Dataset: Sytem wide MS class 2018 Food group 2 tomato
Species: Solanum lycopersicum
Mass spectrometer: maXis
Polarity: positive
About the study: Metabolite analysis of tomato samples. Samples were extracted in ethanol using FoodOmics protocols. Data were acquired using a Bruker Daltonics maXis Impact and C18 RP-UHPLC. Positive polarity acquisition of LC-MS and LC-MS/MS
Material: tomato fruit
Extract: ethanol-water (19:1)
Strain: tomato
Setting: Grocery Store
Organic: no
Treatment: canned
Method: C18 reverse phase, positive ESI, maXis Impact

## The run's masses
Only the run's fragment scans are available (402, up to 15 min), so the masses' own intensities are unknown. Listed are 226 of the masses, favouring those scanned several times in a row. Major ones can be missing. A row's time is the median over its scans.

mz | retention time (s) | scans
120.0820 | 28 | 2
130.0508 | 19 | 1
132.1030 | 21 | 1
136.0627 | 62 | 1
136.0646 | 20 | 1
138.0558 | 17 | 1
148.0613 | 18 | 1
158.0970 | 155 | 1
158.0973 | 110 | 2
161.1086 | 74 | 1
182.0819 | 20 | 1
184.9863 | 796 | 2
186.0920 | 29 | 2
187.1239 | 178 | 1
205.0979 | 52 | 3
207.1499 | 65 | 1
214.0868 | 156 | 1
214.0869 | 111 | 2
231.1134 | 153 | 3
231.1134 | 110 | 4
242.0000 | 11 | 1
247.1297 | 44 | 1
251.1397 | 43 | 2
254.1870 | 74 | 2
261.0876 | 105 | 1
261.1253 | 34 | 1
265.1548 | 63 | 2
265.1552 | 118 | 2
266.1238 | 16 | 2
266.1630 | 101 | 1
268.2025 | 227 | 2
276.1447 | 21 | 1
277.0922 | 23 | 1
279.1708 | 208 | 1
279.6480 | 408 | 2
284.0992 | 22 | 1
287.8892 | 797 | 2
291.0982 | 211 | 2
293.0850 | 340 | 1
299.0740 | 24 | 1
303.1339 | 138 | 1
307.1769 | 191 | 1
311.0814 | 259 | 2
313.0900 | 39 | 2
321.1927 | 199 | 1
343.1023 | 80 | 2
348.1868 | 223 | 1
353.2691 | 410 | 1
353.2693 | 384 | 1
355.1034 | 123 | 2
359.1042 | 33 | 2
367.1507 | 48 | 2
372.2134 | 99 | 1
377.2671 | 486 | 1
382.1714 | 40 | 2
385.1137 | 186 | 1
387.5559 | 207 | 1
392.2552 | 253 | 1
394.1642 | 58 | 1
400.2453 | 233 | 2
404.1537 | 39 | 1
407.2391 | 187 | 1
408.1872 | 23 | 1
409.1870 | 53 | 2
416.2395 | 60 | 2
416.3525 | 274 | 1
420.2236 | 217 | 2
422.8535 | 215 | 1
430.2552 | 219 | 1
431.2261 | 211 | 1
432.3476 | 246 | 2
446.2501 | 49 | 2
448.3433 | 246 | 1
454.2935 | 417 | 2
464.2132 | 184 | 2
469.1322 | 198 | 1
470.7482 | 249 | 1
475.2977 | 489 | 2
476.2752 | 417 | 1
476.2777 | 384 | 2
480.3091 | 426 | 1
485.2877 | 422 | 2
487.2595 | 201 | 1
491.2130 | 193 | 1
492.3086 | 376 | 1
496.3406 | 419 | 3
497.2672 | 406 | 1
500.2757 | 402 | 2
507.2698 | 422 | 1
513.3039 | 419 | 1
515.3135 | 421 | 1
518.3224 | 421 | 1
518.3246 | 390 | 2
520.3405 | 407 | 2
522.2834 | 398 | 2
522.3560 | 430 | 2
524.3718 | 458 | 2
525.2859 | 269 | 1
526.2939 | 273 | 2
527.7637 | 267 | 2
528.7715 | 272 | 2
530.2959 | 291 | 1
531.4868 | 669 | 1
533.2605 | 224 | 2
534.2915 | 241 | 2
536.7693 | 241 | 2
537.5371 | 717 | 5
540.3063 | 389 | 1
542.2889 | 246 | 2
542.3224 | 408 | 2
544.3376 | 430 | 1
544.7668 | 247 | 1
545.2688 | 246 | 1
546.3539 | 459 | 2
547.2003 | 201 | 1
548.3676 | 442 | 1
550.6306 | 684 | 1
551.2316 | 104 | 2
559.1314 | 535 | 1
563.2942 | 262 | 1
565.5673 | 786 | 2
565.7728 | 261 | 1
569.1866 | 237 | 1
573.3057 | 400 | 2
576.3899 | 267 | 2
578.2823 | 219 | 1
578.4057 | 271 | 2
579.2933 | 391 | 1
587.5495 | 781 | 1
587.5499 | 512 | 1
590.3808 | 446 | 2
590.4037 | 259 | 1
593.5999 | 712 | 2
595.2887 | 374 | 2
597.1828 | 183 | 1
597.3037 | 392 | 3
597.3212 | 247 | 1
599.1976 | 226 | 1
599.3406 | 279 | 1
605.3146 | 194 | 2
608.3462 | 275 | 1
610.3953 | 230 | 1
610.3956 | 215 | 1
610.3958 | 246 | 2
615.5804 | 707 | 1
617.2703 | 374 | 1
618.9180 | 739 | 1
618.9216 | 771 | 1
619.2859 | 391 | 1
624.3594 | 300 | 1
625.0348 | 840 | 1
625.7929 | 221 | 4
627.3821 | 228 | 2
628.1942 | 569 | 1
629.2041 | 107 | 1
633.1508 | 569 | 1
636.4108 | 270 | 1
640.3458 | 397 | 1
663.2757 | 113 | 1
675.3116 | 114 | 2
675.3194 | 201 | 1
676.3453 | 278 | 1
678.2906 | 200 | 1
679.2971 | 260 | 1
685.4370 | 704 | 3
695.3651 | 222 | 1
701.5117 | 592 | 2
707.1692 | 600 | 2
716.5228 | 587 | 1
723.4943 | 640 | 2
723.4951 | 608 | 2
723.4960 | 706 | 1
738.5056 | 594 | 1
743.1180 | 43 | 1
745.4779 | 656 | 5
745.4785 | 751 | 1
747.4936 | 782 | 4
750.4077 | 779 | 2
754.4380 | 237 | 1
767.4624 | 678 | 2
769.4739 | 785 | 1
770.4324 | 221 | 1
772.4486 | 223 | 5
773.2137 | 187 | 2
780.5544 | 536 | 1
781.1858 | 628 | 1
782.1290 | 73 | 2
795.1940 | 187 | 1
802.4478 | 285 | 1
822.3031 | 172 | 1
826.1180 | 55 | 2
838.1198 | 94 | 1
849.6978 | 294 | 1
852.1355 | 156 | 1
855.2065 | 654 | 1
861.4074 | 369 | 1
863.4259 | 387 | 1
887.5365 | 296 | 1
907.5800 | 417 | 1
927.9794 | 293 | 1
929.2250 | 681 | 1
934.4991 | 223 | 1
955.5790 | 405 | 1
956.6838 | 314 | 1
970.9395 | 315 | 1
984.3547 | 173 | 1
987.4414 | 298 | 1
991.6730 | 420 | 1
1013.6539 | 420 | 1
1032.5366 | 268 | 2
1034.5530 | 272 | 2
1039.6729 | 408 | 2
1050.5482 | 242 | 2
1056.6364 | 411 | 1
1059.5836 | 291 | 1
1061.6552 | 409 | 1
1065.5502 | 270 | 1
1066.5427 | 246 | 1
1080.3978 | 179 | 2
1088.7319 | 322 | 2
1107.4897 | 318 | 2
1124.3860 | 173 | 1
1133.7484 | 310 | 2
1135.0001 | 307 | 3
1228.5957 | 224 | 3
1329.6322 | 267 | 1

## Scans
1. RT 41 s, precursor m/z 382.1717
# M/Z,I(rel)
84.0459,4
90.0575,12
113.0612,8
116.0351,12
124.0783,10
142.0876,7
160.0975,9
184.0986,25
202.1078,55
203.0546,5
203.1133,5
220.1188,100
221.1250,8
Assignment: [M+H]+ of C15H27NO10; a weak lead is CC(C)(COC1OC(CO)C(O)C(O)C1O)C(O)C(=O)NCCC(=O)O or something close to it. Estimated probability 0.56.
Ranked candidates for C15H27NO10 [M+H]+: CC(C)(COC1OC(CO)C(O)C(O)C1O)C(O)C(=O)NCCC(=O)O 0.24 | none of these 0.76
Peak formulas, by exact mass: 84.0459 = C4H6NO+ | 113.0612 = C6H9O2+ | 116.0351 = C4H6NO3+ | 142.0876 = C7H12NO2+ | 160.0975 = C7H14NO3+ | 184.0986 = C9H14NO3+ | 202.1078 = C9H16NO4+ | 220.1188 = C9H18NO5+

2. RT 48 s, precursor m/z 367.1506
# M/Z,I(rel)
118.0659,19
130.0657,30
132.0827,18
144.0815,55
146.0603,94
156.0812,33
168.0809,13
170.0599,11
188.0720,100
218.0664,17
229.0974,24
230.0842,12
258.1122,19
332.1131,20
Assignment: Putatively 1-beta-D-Glucopyranosyl-L-tryptophan (C17H22N2O7, [M+H]+): NC(Cc1cn(C2OC(CO)C(O)C(O)C2O)c2ccccc12)C(=O)O.
Peak formulas, by exact mass: 118.0659 = C8H8N+ | 130.0657 = C9H8N+ indolylmethyl (quinolinium) | 144.0815 = C10H10N+ | 146.0603 = C9H8NO+ | 156.0812 = C11H10N+ | 168.0809 = C12H10N+ | 188.0720 = C11H10NO2+ | 218.0664 = C8H12NO6+ | 230.0842 = C16H10N2+• | 258.1122 = C12H18O6+•

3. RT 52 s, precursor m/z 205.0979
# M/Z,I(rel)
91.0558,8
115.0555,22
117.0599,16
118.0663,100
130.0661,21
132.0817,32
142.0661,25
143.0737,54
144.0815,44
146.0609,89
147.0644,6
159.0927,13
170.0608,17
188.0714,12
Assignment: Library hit: Tryptophan; C11H12N2O2; [M+H]+; NC(Cc1c[nH]c2ccccc12)C(=O)O.
Peak formulas, by exact mass: 115.0555 = C9H7+ (loss of C2H6N2O2) | 118.0663 = C8H8N+ (piece *c1c[nH]c2ccccc12) | 130.0661 = C9H8N+ indolylmethyl (quinolinium) | 132.0817 = C9H10N+ (piece *Cc1c[nH]c2ccccc12) | 142.0661 = C10H8N+ (loss of CH5NO2) | 143.0737 = C10H9N+• | 144.0815 = C10H10N+ (loss of CH3NO2) | 146.0609 = C9H8NO+ (loss of C2H5NO) | 159.0927 = C10H11N2+ tryptophan immonium | 170.0608 = C11H8NO+ (loss of H2O + NH3) | 188.0714 = C11H10NO2+ (loss of NH3)

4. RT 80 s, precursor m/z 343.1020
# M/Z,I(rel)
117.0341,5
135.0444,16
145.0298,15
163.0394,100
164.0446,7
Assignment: [M+H]+ of C15H18O9; a weak lead is Caffeic acid hexoside, O=C(C=Cc1ccc(O)c(O)c1)OC1OC(CO)C(O)C(O)C1O or something close to it. Estimated probability 0.60. Likely class: Cinnamic acids and derivatives.
Peak formulas, by exact mass: 117.0341 = C8H5O+ | 135.0444 = C8H7O2+ | 145.0298 = C9H5O2+ | 163.0394 = C9H7O3+

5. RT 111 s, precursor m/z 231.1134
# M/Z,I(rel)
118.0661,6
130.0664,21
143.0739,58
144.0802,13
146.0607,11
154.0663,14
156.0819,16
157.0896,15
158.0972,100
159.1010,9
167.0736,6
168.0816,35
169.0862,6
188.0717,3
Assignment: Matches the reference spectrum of Tetrahydroharman-3-carboxylic acid. Formula C13H14N2O2, ion [M+H]+, structure CC1NC(C(=O)O)Cc2c1[nH]c1ccccc21.
Peak formulas, by exact mass: 118.0661 = C8H8N+ | 130.0664 = C9H8N+ indolylmethyl (quinolinium) | 143.0739 = C10H9N+• | 146.0607 = C9H8NO+ (loss of C4H7NO) | 154.0663 = C11H8N+ (loss of C2H7NO2) | 156.0819 = C11H10N+ (loss of C2H5NO2) | 157.0896 = C11H11N+• | 158.0972 = C11H12N+ (loss of C2H3NO2) | 168.0816 = C12H10N+ (loss of CH5NO2) | 188.0717 = C11H10NO2+ (loss of C2H5N)

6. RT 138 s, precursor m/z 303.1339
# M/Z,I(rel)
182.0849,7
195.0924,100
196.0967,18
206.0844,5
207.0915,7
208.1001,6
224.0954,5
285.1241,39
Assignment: Tentatively Aspergillspin B, OCC(O)C(O)CC(O)c1nccc2c1[nH]c1ccccc12 (C16H18N2O4, [M+H]+). Estimated probability 0.63. Likely class: Harmala alkaloids.
Ranked candidates for C16H18N2O4 [M+H]+: Aspergillspin B, OCC(O)C(O)CC(O)c1nccc2c1[nH]c1ccccc12 0.63 | none of these 0.37
Peak formulas, by exact mass: 195.0924 = C13H11N2+ | 285.1241 = C16H17N2O3+ (loss of H2O)

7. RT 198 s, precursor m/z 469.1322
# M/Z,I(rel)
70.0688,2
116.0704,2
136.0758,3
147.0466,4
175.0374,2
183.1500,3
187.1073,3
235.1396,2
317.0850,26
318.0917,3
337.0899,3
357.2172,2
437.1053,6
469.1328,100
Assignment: [M+Na]+ of C19H26O12; a weak lead is Gaultherin, COC(=O)c1ccccc1OC1OC(COC2OCC(O)C(O)C2O)C(O)C(O)C1O or something close to it. This scan alone may not settle the call. Estimated probability 0.60.
Peak formulas, by exact mass: 175.0374 = C8H8NaO3+ | 317.0850 = C11H18NaO9+ | 469.1328 = C19H26NaO12+ (precursor)

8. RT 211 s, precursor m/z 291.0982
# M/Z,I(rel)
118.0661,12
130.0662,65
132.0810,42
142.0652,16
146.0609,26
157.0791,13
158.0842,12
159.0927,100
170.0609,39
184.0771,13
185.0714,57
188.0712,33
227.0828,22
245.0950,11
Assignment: Tentatively Malonyltryptophan, O=C(O)CC(=O)NC(Cc1c[nH]c2ccccc12)C(=O)O (C14H14N2O5, [M+H]+). Estimated probability 0.67. Likely class: Carboxylic acids and derivatives.
Ranked candidates for C14H14N2O5 [M+H]+: Malonyltryptophan, O=C(O)CC(=O)NC(Cc1c[nH]c2ccccc12)C(=O)O 0.67 | none of these 0.33
Peak formulas, by exact mass: 118.0661 = C8H8N+ | 130.0662 = C9H8N+ | 132.0810 = C9H10N+ | 142.0652 = C10H8N+ | 146.0609 = C9H8NO+ | 158.0842 = C10H10N2+• | 159.0927 = C10H11N2+ | 170.0609 = C11H8NO+ | 184.0771 = C12H10NO+ | 185.0714 = C11H9N2O+ | 188.0712 = C11H10NO2+ | 227.0828 = C13H11N2O2+ (loss of CH2O2 + H2O)

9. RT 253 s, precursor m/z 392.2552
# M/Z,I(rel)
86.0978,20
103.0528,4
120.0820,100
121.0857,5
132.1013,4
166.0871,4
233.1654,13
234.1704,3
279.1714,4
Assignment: [M+H]+ of C21H33N3O4; a weak lead is Phe-Leu-Ile, CCC(C)C(NC(=O)C(CC(C)C)NC(=O)C(N)Cc1ccccc1)C(=O)O or something close to it. Estimated probability 0.53.
Peak formulas, by exact mass: 86.0978 = C5H12N+ | 120.0820 = C8H10N+ | 233.1654 = C14H21N2O+ | 279.1714 = C15H23N2O3+

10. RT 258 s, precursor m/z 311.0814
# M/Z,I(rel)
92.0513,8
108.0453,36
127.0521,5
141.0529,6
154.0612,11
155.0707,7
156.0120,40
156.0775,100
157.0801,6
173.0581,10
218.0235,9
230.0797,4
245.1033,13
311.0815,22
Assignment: Likely Sulfadimethoxine, COc1cc(NS(=O)(=O)c2ccc(N)cc2)nc(OC)n1 (C12H14N4O4S, [M+H]+). Estimated probability 0.79. Likely class: Benzene and substituted derivatives.
Ranked candidates for C12H14N4O4S [M+H]+: Sulfadimethoxine, COc1cc(NS(=O)(=O)c2ccc(N)cc2)nc(OC)n1 0.79 | sulphamoprine, COc1cc(OC)nc(NS(=O)(=O)c2ccc(N)cc2)n1 0.09 | Sulfadoxine, COc1ncnc(NS(=O)(=O)c2ccc(N)cc2)c1OC 0.05 | none of these 0.07
Peak formulas, by exact mass: 108.0453 = C6H6NO+ | 154.0612 = C6H8N3O2+ (piece *Nc1cc(OC)nc(OC)n1) | 155.0707 = C8H11O3+ | 156.0120 = C6H6NO2S+ (piece *S(=O)(=O)c1ccc(N)cc1) | 156.0775 = C6H10N3O2+ (piece *Nc1cc(OC)nc(OC)n1) | 218.0235 = C6H8N3O4S+ (piece *S(=O)(=O)Nc1cc(OC)nc(OC)n1) | 311.0815 = C12H15N4O4S+ (precursor)

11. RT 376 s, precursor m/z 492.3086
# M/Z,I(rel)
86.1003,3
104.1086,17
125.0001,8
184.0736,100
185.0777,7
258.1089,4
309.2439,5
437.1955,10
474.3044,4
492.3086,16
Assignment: lysophosphatidylcholine; LPC 16:2; C24H46NO7P; [M+H]+.
Peak formulas, by exact mass: 104.1086 = C5H14NO+ | 125.0001 = C2H6O4P+ | 184.0736 = C5H15NO4P+ | 309.2439 = C19H33O3+ | 492.3086 = C24H47NO7P+ (precursor)

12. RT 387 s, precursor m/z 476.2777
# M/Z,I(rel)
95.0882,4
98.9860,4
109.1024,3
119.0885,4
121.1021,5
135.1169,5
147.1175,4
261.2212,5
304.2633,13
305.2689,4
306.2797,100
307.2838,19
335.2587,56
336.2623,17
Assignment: LPE 18:3, C23H42NO7P, [M+H]+; lysophosphatidylethanolamine by its class-specific fragments.
Peak formulas, by exact mass: 121.1021 = C9H13+ | 135.1169 = C10H15+ | 147.1175 = C11H15+ | 335.2587 = C21H35O3+

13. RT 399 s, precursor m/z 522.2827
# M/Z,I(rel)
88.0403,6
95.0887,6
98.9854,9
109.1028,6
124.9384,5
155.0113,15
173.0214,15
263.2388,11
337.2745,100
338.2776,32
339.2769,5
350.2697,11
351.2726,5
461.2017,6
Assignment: A weak lead: LPS 18:2, C24H44NO9P, [M+H]+. This scan alone may not settle the call. Estimated probability 0.54.
Peak formulas, by exact mass: 88.0403 = C3H6NO2+ | 98.9854 = H4O4P+ | 109.1028 = C8H13+ | 155.0113 = C3H8O5P+ | 173.0214 = C3H10O6P+ | 263.2388 = C18H31O+ | 337.2745 = C21H37O3+ | 350.2697 = C21H36NO3+

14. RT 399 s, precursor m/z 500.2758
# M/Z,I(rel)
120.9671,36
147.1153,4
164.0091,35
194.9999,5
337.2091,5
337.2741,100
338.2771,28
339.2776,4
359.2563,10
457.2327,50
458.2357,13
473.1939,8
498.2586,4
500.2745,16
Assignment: Lipid LPE 18:2 (C23H44NO7P, [M+Na]+); chains and positions are not fixed. Estimated probability 0.92.
Peak formulas, by exact mass: 164.0091 = C2H8NNaO4P+ | 337.2741 = C19H38NaO3+ | 359.2563 = C21H36NaO3+ | 500.2745 = C23H44NNaO7P+ (precursor)

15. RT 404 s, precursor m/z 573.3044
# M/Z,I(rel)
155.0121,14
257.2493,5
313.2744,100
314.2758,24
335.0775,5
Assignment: Likely the lipid LPI 16:0 (C25H49O12P, [M+H]+). Estimated probability 0.89.
Peak formulas, by exact mass: 155.0121 = C3H8O5P+ | 257.2493 = C16H33O2+ | 313.2744 = C19H37O3+

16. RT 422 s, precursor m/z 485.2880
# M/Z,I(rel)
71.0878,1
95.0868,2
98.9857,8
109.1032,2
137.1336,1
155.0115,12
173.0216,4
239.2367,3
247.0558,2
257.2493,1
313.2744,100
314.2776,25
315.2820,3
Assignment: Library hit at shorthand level: LPG 16:0 | C22H45O9P | [M+H]+. Branching and the place of the chain on the backbone are not determined.
Peak formulas, by exact mass: 155.0115 = C3H8O5P+ | 173.0216 = C3H10O6P+ | 257.2493 = C16H33O2+ | 313.2744 = C19H37O3+

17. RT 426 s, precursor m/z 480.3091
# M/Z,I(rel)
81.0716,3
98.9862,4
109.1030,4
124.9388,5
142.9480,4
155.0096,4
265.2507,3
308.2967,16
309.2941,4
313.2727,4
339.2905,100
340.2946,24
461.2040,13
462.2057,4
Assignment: LPE 18:1, C23H46NO7P, [M+H]+; lysophosphatidylethanolamine by its class-specific fragments.
Peak formulas, by exact mass: 308.2967 = C20H38NO+ | 339.2905 = C21H39O3+

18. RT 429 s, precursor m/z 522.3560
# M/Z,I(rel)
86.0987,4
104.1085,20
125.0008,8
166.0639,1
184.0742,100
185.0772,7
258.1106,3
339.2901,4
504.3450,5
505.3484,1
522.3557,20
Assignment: lysophosphatidylcholine; LPC 18:1; C26H52NO7P; [M+H]+.
Peak formulas, by exact mass: 104.1085 = C5H14NO+ | 125.0008 = C2H6O4P+ | 184.0742 = C5H15NO4P+ | 522.3557 = C26H53NO7P+ (precursor)

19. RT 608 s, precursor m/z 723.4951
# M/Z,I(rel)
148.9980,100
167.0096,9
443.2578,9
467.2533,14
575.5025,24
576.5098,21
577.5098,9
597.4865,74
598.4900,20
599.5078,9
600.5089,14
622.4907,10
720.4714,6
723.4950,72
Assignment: [M+Na]+ of C39H73O8P; a weak lead is CCCCCC=CCC=CCCCCCCCC(=O)OCC(COP(=O)(O)OCC)OC(=O)CCCCCCCCCCCCCCC or something close to it. Estimated probability 0.53.
Peak formulas, by exact mass: 148.9980 = C2H7NaO4P+ | 167.0096 = C2H9NaO5P+ | 443.2578 = C23H40O6P+ | 575.5025 = C35H68NaO4+ | 723.4950 = C39H73NaO8P+ (precursor)

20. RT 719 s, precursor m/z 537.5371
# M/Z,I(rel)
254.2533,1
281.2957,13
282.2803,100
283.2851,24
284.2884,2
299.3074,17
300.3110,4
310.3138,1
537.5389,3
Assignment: [M+H]+ of C34H68N2O2; a weak lead is N-[2-(hexadecanoylamino)ethyl]hexadecanamide, CCCCCCCCCCCCCCCC(=O)NCCNC(=O)CCCCCCCCCCCCCCC or something close to it. Estimated probability 0.68.
Peak formulas, by exact mass: 281.2957 = C18H37N2+ | 282.2803 = C18H36NO+ | 299.3074 = C18H39N2O+ | 537.5389 = C34H69N2O2+ (precursor)

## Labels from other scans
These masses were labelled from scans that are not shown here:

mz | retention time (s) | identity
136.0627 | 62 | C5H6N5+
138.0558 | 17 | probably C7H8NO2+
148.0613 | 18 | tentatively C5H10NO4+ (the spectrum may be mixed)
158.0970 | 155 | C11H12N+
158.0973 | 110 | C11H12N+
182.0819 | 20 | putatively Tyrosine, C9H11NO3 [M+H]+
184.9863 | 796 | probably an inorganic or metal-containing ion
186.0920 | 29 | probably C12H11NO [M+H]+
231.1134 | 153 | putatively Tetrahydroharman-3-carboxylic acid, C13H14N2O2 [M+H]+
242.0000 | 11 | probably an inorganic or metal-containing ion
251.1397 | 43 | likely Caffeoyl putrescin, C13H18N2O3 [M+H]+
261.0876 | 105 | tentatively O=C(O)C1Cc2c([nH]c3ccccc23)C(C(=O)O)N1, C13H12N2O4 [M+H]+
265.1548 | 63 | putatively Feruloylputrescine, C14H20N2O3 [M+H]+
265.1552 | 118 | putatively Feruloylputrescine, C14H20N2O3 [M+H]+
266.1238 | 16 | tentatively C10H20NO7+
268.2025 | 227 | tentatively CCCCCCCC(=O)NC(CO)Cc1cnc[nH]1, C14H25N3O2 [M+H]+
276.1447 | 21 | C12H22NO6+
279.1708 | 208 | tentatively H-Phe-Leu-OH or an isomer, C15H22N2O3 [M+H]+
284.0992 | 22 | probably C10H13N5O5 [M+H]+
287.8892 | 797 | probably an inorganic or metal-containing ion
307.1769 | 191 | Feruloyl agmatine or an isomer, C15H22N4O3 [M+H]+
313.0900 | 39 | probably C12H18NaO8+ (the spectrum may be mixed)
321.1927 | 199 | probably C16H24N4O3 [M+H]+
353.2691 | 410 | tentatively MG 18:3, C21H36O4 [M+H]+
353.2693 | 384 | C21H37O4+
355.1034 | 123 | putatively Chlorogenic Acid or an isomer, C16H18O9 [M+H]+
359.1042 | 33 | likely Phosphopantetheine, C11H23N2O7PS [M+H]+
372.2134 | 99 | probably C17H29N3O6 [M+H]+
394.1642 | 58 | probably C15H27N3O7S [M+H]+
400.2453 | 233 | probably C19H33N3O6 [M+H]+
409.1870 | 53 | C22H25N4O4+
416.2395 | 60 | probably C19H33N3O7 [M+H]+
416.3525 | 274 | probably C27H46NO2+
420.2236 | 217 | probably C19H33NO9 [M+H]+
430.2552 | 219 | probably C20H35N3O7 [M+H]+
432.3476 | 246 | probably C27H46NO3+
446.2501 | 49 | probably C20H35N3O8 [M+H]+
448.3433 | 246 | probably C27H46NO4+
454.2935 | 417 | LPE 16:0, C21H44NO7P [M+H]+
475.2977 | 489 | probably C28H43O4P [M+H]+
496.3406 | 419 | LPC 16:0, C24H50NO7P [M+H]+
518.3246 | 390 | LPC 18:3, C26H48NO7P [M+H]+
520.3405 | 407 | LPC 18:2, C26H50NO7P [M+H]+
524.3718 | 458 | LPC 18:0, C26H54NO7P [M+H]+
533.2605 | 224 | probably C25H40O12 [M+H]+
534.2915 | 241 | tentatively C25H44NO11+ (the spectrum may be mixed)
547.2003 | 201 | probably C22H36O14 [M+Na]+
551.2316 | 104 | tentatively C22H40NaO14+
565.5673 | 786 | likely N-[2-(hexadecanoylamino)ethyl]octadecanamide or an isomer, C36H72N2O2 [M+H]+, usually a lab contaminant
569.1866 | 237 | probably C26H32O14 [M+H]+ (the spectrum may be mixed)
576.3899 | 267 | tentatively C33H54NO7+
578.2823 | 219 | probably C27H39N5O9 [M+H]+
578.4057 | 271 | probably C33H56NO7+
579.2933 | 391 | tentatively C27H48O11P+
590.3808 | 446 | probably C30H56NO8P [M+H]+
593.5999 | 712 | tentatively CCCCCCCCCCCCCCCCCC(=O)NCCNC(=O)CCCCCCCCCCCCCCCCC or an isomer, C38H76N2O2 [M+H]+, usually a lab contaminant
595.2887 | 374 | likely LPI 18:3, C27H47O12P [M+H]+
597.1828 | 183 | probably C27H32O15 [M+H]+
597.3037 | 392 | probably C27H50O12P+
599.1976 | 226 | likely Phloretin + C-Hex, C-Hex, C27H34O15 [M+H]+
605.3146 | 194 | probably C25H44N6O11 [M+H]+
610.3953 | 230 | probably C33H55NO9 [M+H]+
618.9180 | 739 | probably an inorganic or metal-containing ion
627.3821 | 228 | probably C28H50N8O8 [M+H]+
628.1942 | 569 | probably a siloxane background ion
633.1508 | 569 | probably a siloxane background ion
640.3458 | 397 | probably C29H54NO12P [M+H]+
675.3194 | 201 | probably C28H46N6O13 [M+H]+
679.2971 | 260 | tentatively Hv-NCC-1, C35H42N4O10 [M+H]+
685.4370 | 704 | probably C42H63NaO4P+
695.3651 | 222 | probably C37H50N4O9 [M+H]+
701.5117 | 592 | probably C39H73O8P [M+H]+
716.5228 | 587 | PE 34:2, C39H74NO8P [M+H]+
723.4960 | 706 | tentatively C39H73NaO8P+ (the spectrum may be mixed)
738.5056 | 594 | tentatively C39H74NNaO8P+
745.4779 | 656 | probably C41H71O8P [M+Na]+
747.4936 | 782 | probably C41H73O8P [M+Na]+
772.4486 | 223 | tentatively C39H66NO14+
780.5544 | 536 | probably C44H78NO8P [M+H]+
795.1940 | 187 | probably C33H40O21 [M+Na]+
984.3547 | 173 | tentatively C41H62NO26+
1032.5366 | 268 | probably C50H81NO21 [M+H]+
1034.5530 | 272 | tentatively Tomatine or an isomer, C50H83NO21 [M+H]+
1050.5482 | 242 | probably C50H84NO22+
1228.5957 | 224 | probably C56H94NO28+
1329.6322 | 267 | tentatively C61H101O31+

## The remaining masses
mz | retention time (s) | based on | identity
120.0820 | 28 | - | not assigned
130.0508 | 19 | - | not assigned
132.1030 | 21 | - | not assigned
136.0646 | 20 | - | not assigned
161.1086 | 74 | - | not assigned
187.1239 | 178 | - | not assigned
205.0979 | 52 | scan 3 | putatively Tryptophan, C11H12N2O2 [M+H]+
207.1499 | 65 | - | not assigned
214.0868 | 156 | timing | probably [M+H-NH3]+ of the molecule that gives 231.1134 (putatively Tetrahydroharman-3-carboxylic acid)
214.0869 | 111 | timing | probably [M+H-NH3]+ of the molecule that gives 231.1134 (putatively Tetrahydroharman-3-carboxylic acid)
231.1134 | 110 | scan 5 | putatively Tetrahydroharman-3-carboxylic acid, C13H14N2O2 [M+H]+
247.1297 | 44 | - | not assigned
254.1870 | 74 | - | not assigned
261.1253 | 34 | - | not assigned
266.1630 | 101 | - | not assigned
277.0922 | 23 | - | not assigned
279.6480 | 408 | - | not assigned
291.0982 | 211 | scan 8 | tentatively Malonyltryptophan, C14H14N2O5 [M+H]+
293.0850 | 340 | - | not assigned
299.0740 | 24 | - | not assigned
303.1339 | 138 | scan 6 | tentatively Aspergillspin B, C16H18N2O4 [M+H]+
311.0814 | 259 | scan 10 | likely Sulfadimethoxine, C12H14N4O4S [M+H]+, often an added standard
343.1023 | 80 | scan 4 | tentatively Caffeic acid hexoside or an isomer, C15H18O9 [M+H]+
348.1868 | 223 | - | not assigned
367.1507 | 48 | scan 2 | putatively 1-beta-D-Glucopyranosyl-L-tryptophan, C17H22N2O7 [M+H]+
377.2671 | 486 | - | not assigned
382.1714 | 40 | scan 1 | tentatively CC(C)(COC1OC(CO)C(O)C(O)C1O)C(O)C(=O)NCCC(=O)O or an isomer, C15H27NO10 [M+H]+
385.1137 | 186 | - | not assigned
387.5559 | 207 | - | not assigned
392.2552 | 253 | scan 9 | tentatively Phe-Leu-Ile or an isomer, C21H33N3O4 [M+H]+
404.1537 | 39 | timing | probably [M+Na]+ of the molecule that gives 382.1714 (C15H27NO10)
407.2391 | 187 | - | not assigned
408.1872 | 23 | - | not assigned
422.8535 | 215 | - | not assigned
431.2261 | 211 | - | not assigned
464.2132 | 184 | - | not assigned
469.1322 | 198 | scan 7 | tentatively Gaultherin or an isomer, C19H26O12 [M+Na]+
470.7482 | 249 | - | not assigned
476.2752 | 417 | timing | probably [M+Na]+ of the molecule that gives 454.2935 (LPE 16:0)
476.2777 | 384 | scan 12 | LPE 18:3, C23H42NO7P [M+H]+
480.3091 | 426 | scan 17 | LPE 18:1, C23H46NO7P [M+H]+
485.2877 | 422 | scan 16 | putatively LPG 16:0, C22H45O9P [M+H]+
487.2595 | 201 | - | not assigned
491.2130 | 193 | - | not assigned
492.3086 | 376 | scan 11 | LPC 16:2, C24H46NO7P [M+H]+
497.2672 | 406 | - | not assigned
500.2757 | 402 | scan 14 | LPE 18:2, C23H44NO7P [M+Na]+
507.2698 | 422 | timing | probably [M+Na]+ of the molecule that gives 485.2877 (putatively LPG 16:0)
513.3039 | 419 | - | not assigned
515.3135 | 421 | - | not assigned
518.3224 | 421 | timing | probably [M+Na]+ of the molecule that gives 496.3406 (LPC 16:0)
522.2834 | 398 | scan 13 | tentatively LPS 18:2, C24H44NO9P [M+H]+
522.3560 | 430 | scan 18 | LPC 18:1, C26H52NO7P [M+H]+
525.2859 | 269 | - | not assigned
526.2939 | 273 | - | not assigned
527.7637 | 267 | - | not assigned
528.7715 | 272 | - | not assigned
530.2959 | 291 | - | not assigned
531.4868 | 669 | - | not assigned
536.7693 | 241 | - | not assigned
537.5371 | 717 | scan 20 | tentatively N-[2-(hexadecanoylamino)ethyl]hexadecanamide or an isomer, C34H68N2O2 [M+H]+, usually a lab contaminant
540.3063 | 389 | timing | probably [M+Na]+ of the molecule that gives 518.3246 (LPC 18:3)
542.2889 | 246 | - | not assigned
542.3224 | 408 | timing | probably [M+Na]+ of the molecule that gives 520.3405 (LPC 18:2)
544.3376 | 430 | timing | probably [M+Na]+ of the molecule that gives 522.3560 (LPC 18:1)
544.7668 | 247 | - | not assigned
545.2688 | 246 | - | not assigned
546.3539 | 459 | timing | probably [M+Na]+ of the molecule that gives 524.3718 (LPC 18:0)
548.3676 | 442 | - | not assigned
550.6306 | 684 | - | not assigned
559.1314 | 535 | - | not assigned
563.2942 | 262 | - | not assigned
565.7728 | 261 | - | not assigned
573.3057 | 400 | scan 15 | likely LPI 16:0, C25H49O12P [M+H]+
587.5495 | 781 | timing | probably [M+Na]+ of the molecule that gives 565.5673 (likely N-[2-(hexadecanoylamino)ethyl]octadecanamide or an isomer), usually a lab contaminant
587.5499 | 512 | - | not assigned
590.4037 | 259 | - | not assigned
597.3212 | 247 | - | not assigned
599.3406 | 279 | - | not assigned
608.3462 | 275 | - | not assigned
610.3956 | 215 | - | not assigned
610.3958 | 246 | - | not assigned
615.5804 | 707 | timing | probably [M+Na]+ of the molecule that gives 593.5999 (C38H76N2O2), usually a lab contaminant
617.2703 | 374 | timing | probably [M+Na]+ of the molecule that gives 595.2887 (likely LPI 18:3)
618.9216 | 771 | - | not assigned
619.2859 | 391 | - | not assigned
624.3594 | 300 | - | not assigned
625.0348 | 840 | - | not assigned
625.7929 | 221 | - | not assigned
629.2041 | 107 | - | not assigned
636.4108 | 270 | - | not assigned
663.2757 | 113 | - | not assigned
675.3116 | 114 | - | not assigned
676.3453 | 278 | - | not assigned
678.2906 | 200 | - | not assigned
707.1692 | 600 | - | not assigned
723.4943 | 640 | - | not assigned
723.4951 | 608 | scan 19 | tentatively CCCCCC=CCC=CCCCCCCCC(=O)OCC(COP(=O)(O)OCC)OC(=O)CCCCCCCCCCCCCCC or an isomer, C39H73O8P [M+Na]+
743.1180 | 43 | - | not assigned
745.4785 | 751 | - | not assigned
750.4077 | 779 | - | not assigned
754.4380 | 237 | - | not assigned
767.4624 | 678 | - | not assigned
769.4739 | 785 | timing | probably [M+2Na-H]+ of the molecule that gives 747.4936 (C41H73O8P)
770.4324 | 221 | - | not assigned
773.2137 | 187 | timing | probably [M+H]+ of the molecule that gives 795.1940 (C33H40O21)
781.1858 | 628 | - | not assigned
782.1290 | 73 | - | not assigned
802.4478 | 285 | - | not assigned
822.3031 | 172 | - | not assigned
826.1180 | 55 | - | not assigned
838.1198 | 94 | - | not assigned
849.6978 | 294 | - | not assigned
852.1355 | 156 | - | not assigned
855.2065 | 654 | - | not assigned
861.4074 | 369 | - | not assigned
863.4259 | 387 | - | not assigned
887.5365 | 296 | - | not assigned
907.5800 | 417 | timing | probably [2M+H]+ of the molecule that gives 454.2935 (LPE 16:0)
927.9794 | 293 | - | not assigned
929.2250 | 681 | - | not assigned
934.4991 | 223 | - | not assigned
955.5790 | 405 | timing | probably [2M+H]+ of the molecule that gives 500.2757 (LPE 18:2)
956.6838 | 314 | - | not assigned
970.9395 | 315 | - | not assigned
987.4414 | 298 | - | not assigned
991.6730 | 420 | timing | probably [2M+H]+ of the molecule that gives 496.3406 (LPC 16:0)
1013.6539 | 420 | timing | probably [2M+Na]+ of the molecule that gives 496.3406 (LPC 16:0)
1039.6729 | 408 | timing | probably [2M+H]+ of the molecule that gives 520.3405 (LPC 18:2)
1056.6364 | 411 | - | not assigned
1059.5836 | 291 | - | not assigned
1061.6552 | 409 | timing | probably [2M+Na]+ of the molecule that gives 520.3405 (LPC 18:2)
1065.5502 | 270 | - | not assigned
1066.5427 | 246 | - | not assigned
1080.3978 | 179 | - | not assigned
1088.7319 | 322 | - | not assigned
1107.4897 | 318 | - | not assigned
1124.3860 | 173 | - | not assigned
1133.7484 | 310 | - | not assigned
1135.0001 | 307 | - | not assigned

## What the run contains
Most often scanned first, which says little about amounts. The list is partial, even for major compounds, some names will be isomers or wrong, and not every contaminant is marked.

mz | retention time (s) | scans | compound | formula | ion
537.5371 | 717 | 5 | tentatively N-[2-(hexadecanoylamino)ethyl]hexadecanamide or an isomer, usually a lab contaminant | C34H68N2O2 | [M+H]+
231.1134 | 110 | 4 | putatively Tetrahydroharman-3-carboxylic acid | C13H14N2O2 | [M+H]+
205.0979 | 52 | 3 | putatively Tryptophan | C11H12N2O2 | [M+H]+
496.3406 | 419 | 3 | LPC 16:0 | C24H50NO7P | [M+H]+
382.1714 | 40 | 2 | tentatively CC(C)(COC1OC(CO)C(O)C(O)C1O)C(O)C(=O)NCCC(=O)O or an isomer | C15H27NO10 | [M+H]+
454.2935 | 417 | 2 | LPE 16:0 | C21H44NO7P | [M+H]+
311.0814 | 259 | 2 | likely Sulfadimethoxine, often an added standard | C12H14N4O4S | [M+H]+
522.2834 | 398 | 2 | tentatively LPS 18:2 | C24H44NO9P | [M+H]+
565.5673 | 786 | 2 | likely N-[2-(hexadecanoylamino)ethyl]octadecanamide or an isomer, usually a lab contaminant | C36H72N2O2 | [M+H]+
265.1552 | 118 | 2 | putatively Feruloylputrescine | C14H20N2O3 | [M+H]+
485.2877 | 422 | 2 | putatively LPG 16:0 | C22H45O9P | [M+H]+
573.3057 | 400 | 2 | likely LPI 16:0 | C25H49O12P | [M+H]+
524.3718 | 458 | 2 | LPC 18:0 | C26H54NO7P | [M+H]+
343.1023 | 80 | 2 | tentatively Caffeic acid hexoside or an isomer | C15H18O9 | [M+H]+
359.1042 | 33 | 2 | likely Phosphopantetheine | C11H23N2O7PS | [M+H]+
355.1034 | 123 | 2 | putatively Chlorogenic Acid or an isomer | C16H18O9 | [M+H]+
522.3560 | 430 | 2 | LPC 18:1 | C26H52NO7P | [M+H]+
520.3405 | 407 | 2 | LPC 18:2 | C26H50NO7P | [M+H]+
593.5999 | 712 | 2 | tentatively CCCCCCCCCCCCCCCCCC(=O)NCCNC(=O)CCCCCCCCCCCCCCCCC or an isomer, usually a lab contaminant | C38H76N2O2 | [M+H]+
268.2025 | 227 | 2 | tentatively CCCCCCCC(=O)NC(CO)Cc1cnc[nH]1 | C14H25N3O2 | [M+H]+
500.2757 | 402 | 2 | LPE 18:2 | C23H44NO7P | [M+Na]+
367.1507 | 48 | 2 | putatively 1-beta-D-Glucopyranosyl-L-tryptophan | C17H22N2O7 | [M+H]+
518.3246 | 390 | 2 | LPC 18:3 | C26H48NO7P | [M+H]+
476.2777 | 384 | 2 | LPE 18:3 | C23H42NO7P | [M+H]+
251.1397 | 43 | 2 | likely Caffeoyl putrescin | C13H18N2O3 | [M+H]+
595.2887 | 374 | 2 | likely LPI 18:3 | C27H47O12P | [M+H]+
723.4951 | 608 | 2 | tentatively CCCCCC=CCC=CCCCCCCCC(=O)OCC(COP(=O)(O)OCC)OC(=O)CCCCCCCCCCCCCCC or an isomer | C39H73O8P | [M+Na]+
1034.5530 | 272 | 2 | tentatively Tomatine or an isomer | C50H83NO21 | [M+H]+
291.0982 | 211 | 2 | tentatively Malonyltryptophan | C14H14N2O5 | [M+H]+
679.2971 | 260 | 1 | tentatively Hv-NCC-1 | C35H42N4O10 | [M+H]+
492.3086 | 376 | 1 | LPC 16:2 | C24H46NO7P | [M+H]+
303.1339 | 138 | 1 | tentatively Aspergillspin B | C16H18N2O4 | [M+H]+
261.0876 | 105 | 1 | tentatively O=C(O)C1Cc2c([nH]c3ccccc23)C(C(=O)O)N1 | C13H12N2O4 | [M+H]+
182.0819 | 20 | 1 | putatively Tyrosine | C9H11NO3 | [M+H]+
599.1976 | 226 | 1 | likely Phloretin + C-Hex, C-Hex | C27H34O15 | [M+H]+
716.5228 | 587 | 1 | PE 34:2 | C39H74NO8P | [M+H]+
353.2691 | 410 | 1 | tentatively MG 18:3 | C21H36O4 | [M+H]+
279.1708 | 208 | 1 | tentatively H-Phe-Leu-OH or an isomer | C15H22N2O3 | [M+H]+
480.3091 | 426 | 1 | LPE 18:1 | C23H46NO7P | [M+H]+
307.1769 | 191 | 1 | Feruloyl agmatine or an isomer | C15H22N4O3 | [M+H]+
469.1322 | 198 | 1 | tentatively Gaultherin or an isomer | C19H26O12 | [M+Na]+
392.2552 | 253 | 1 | tentatively Phe-Leu-Ile or an isomer | C21H33N3O4 | [M+H]+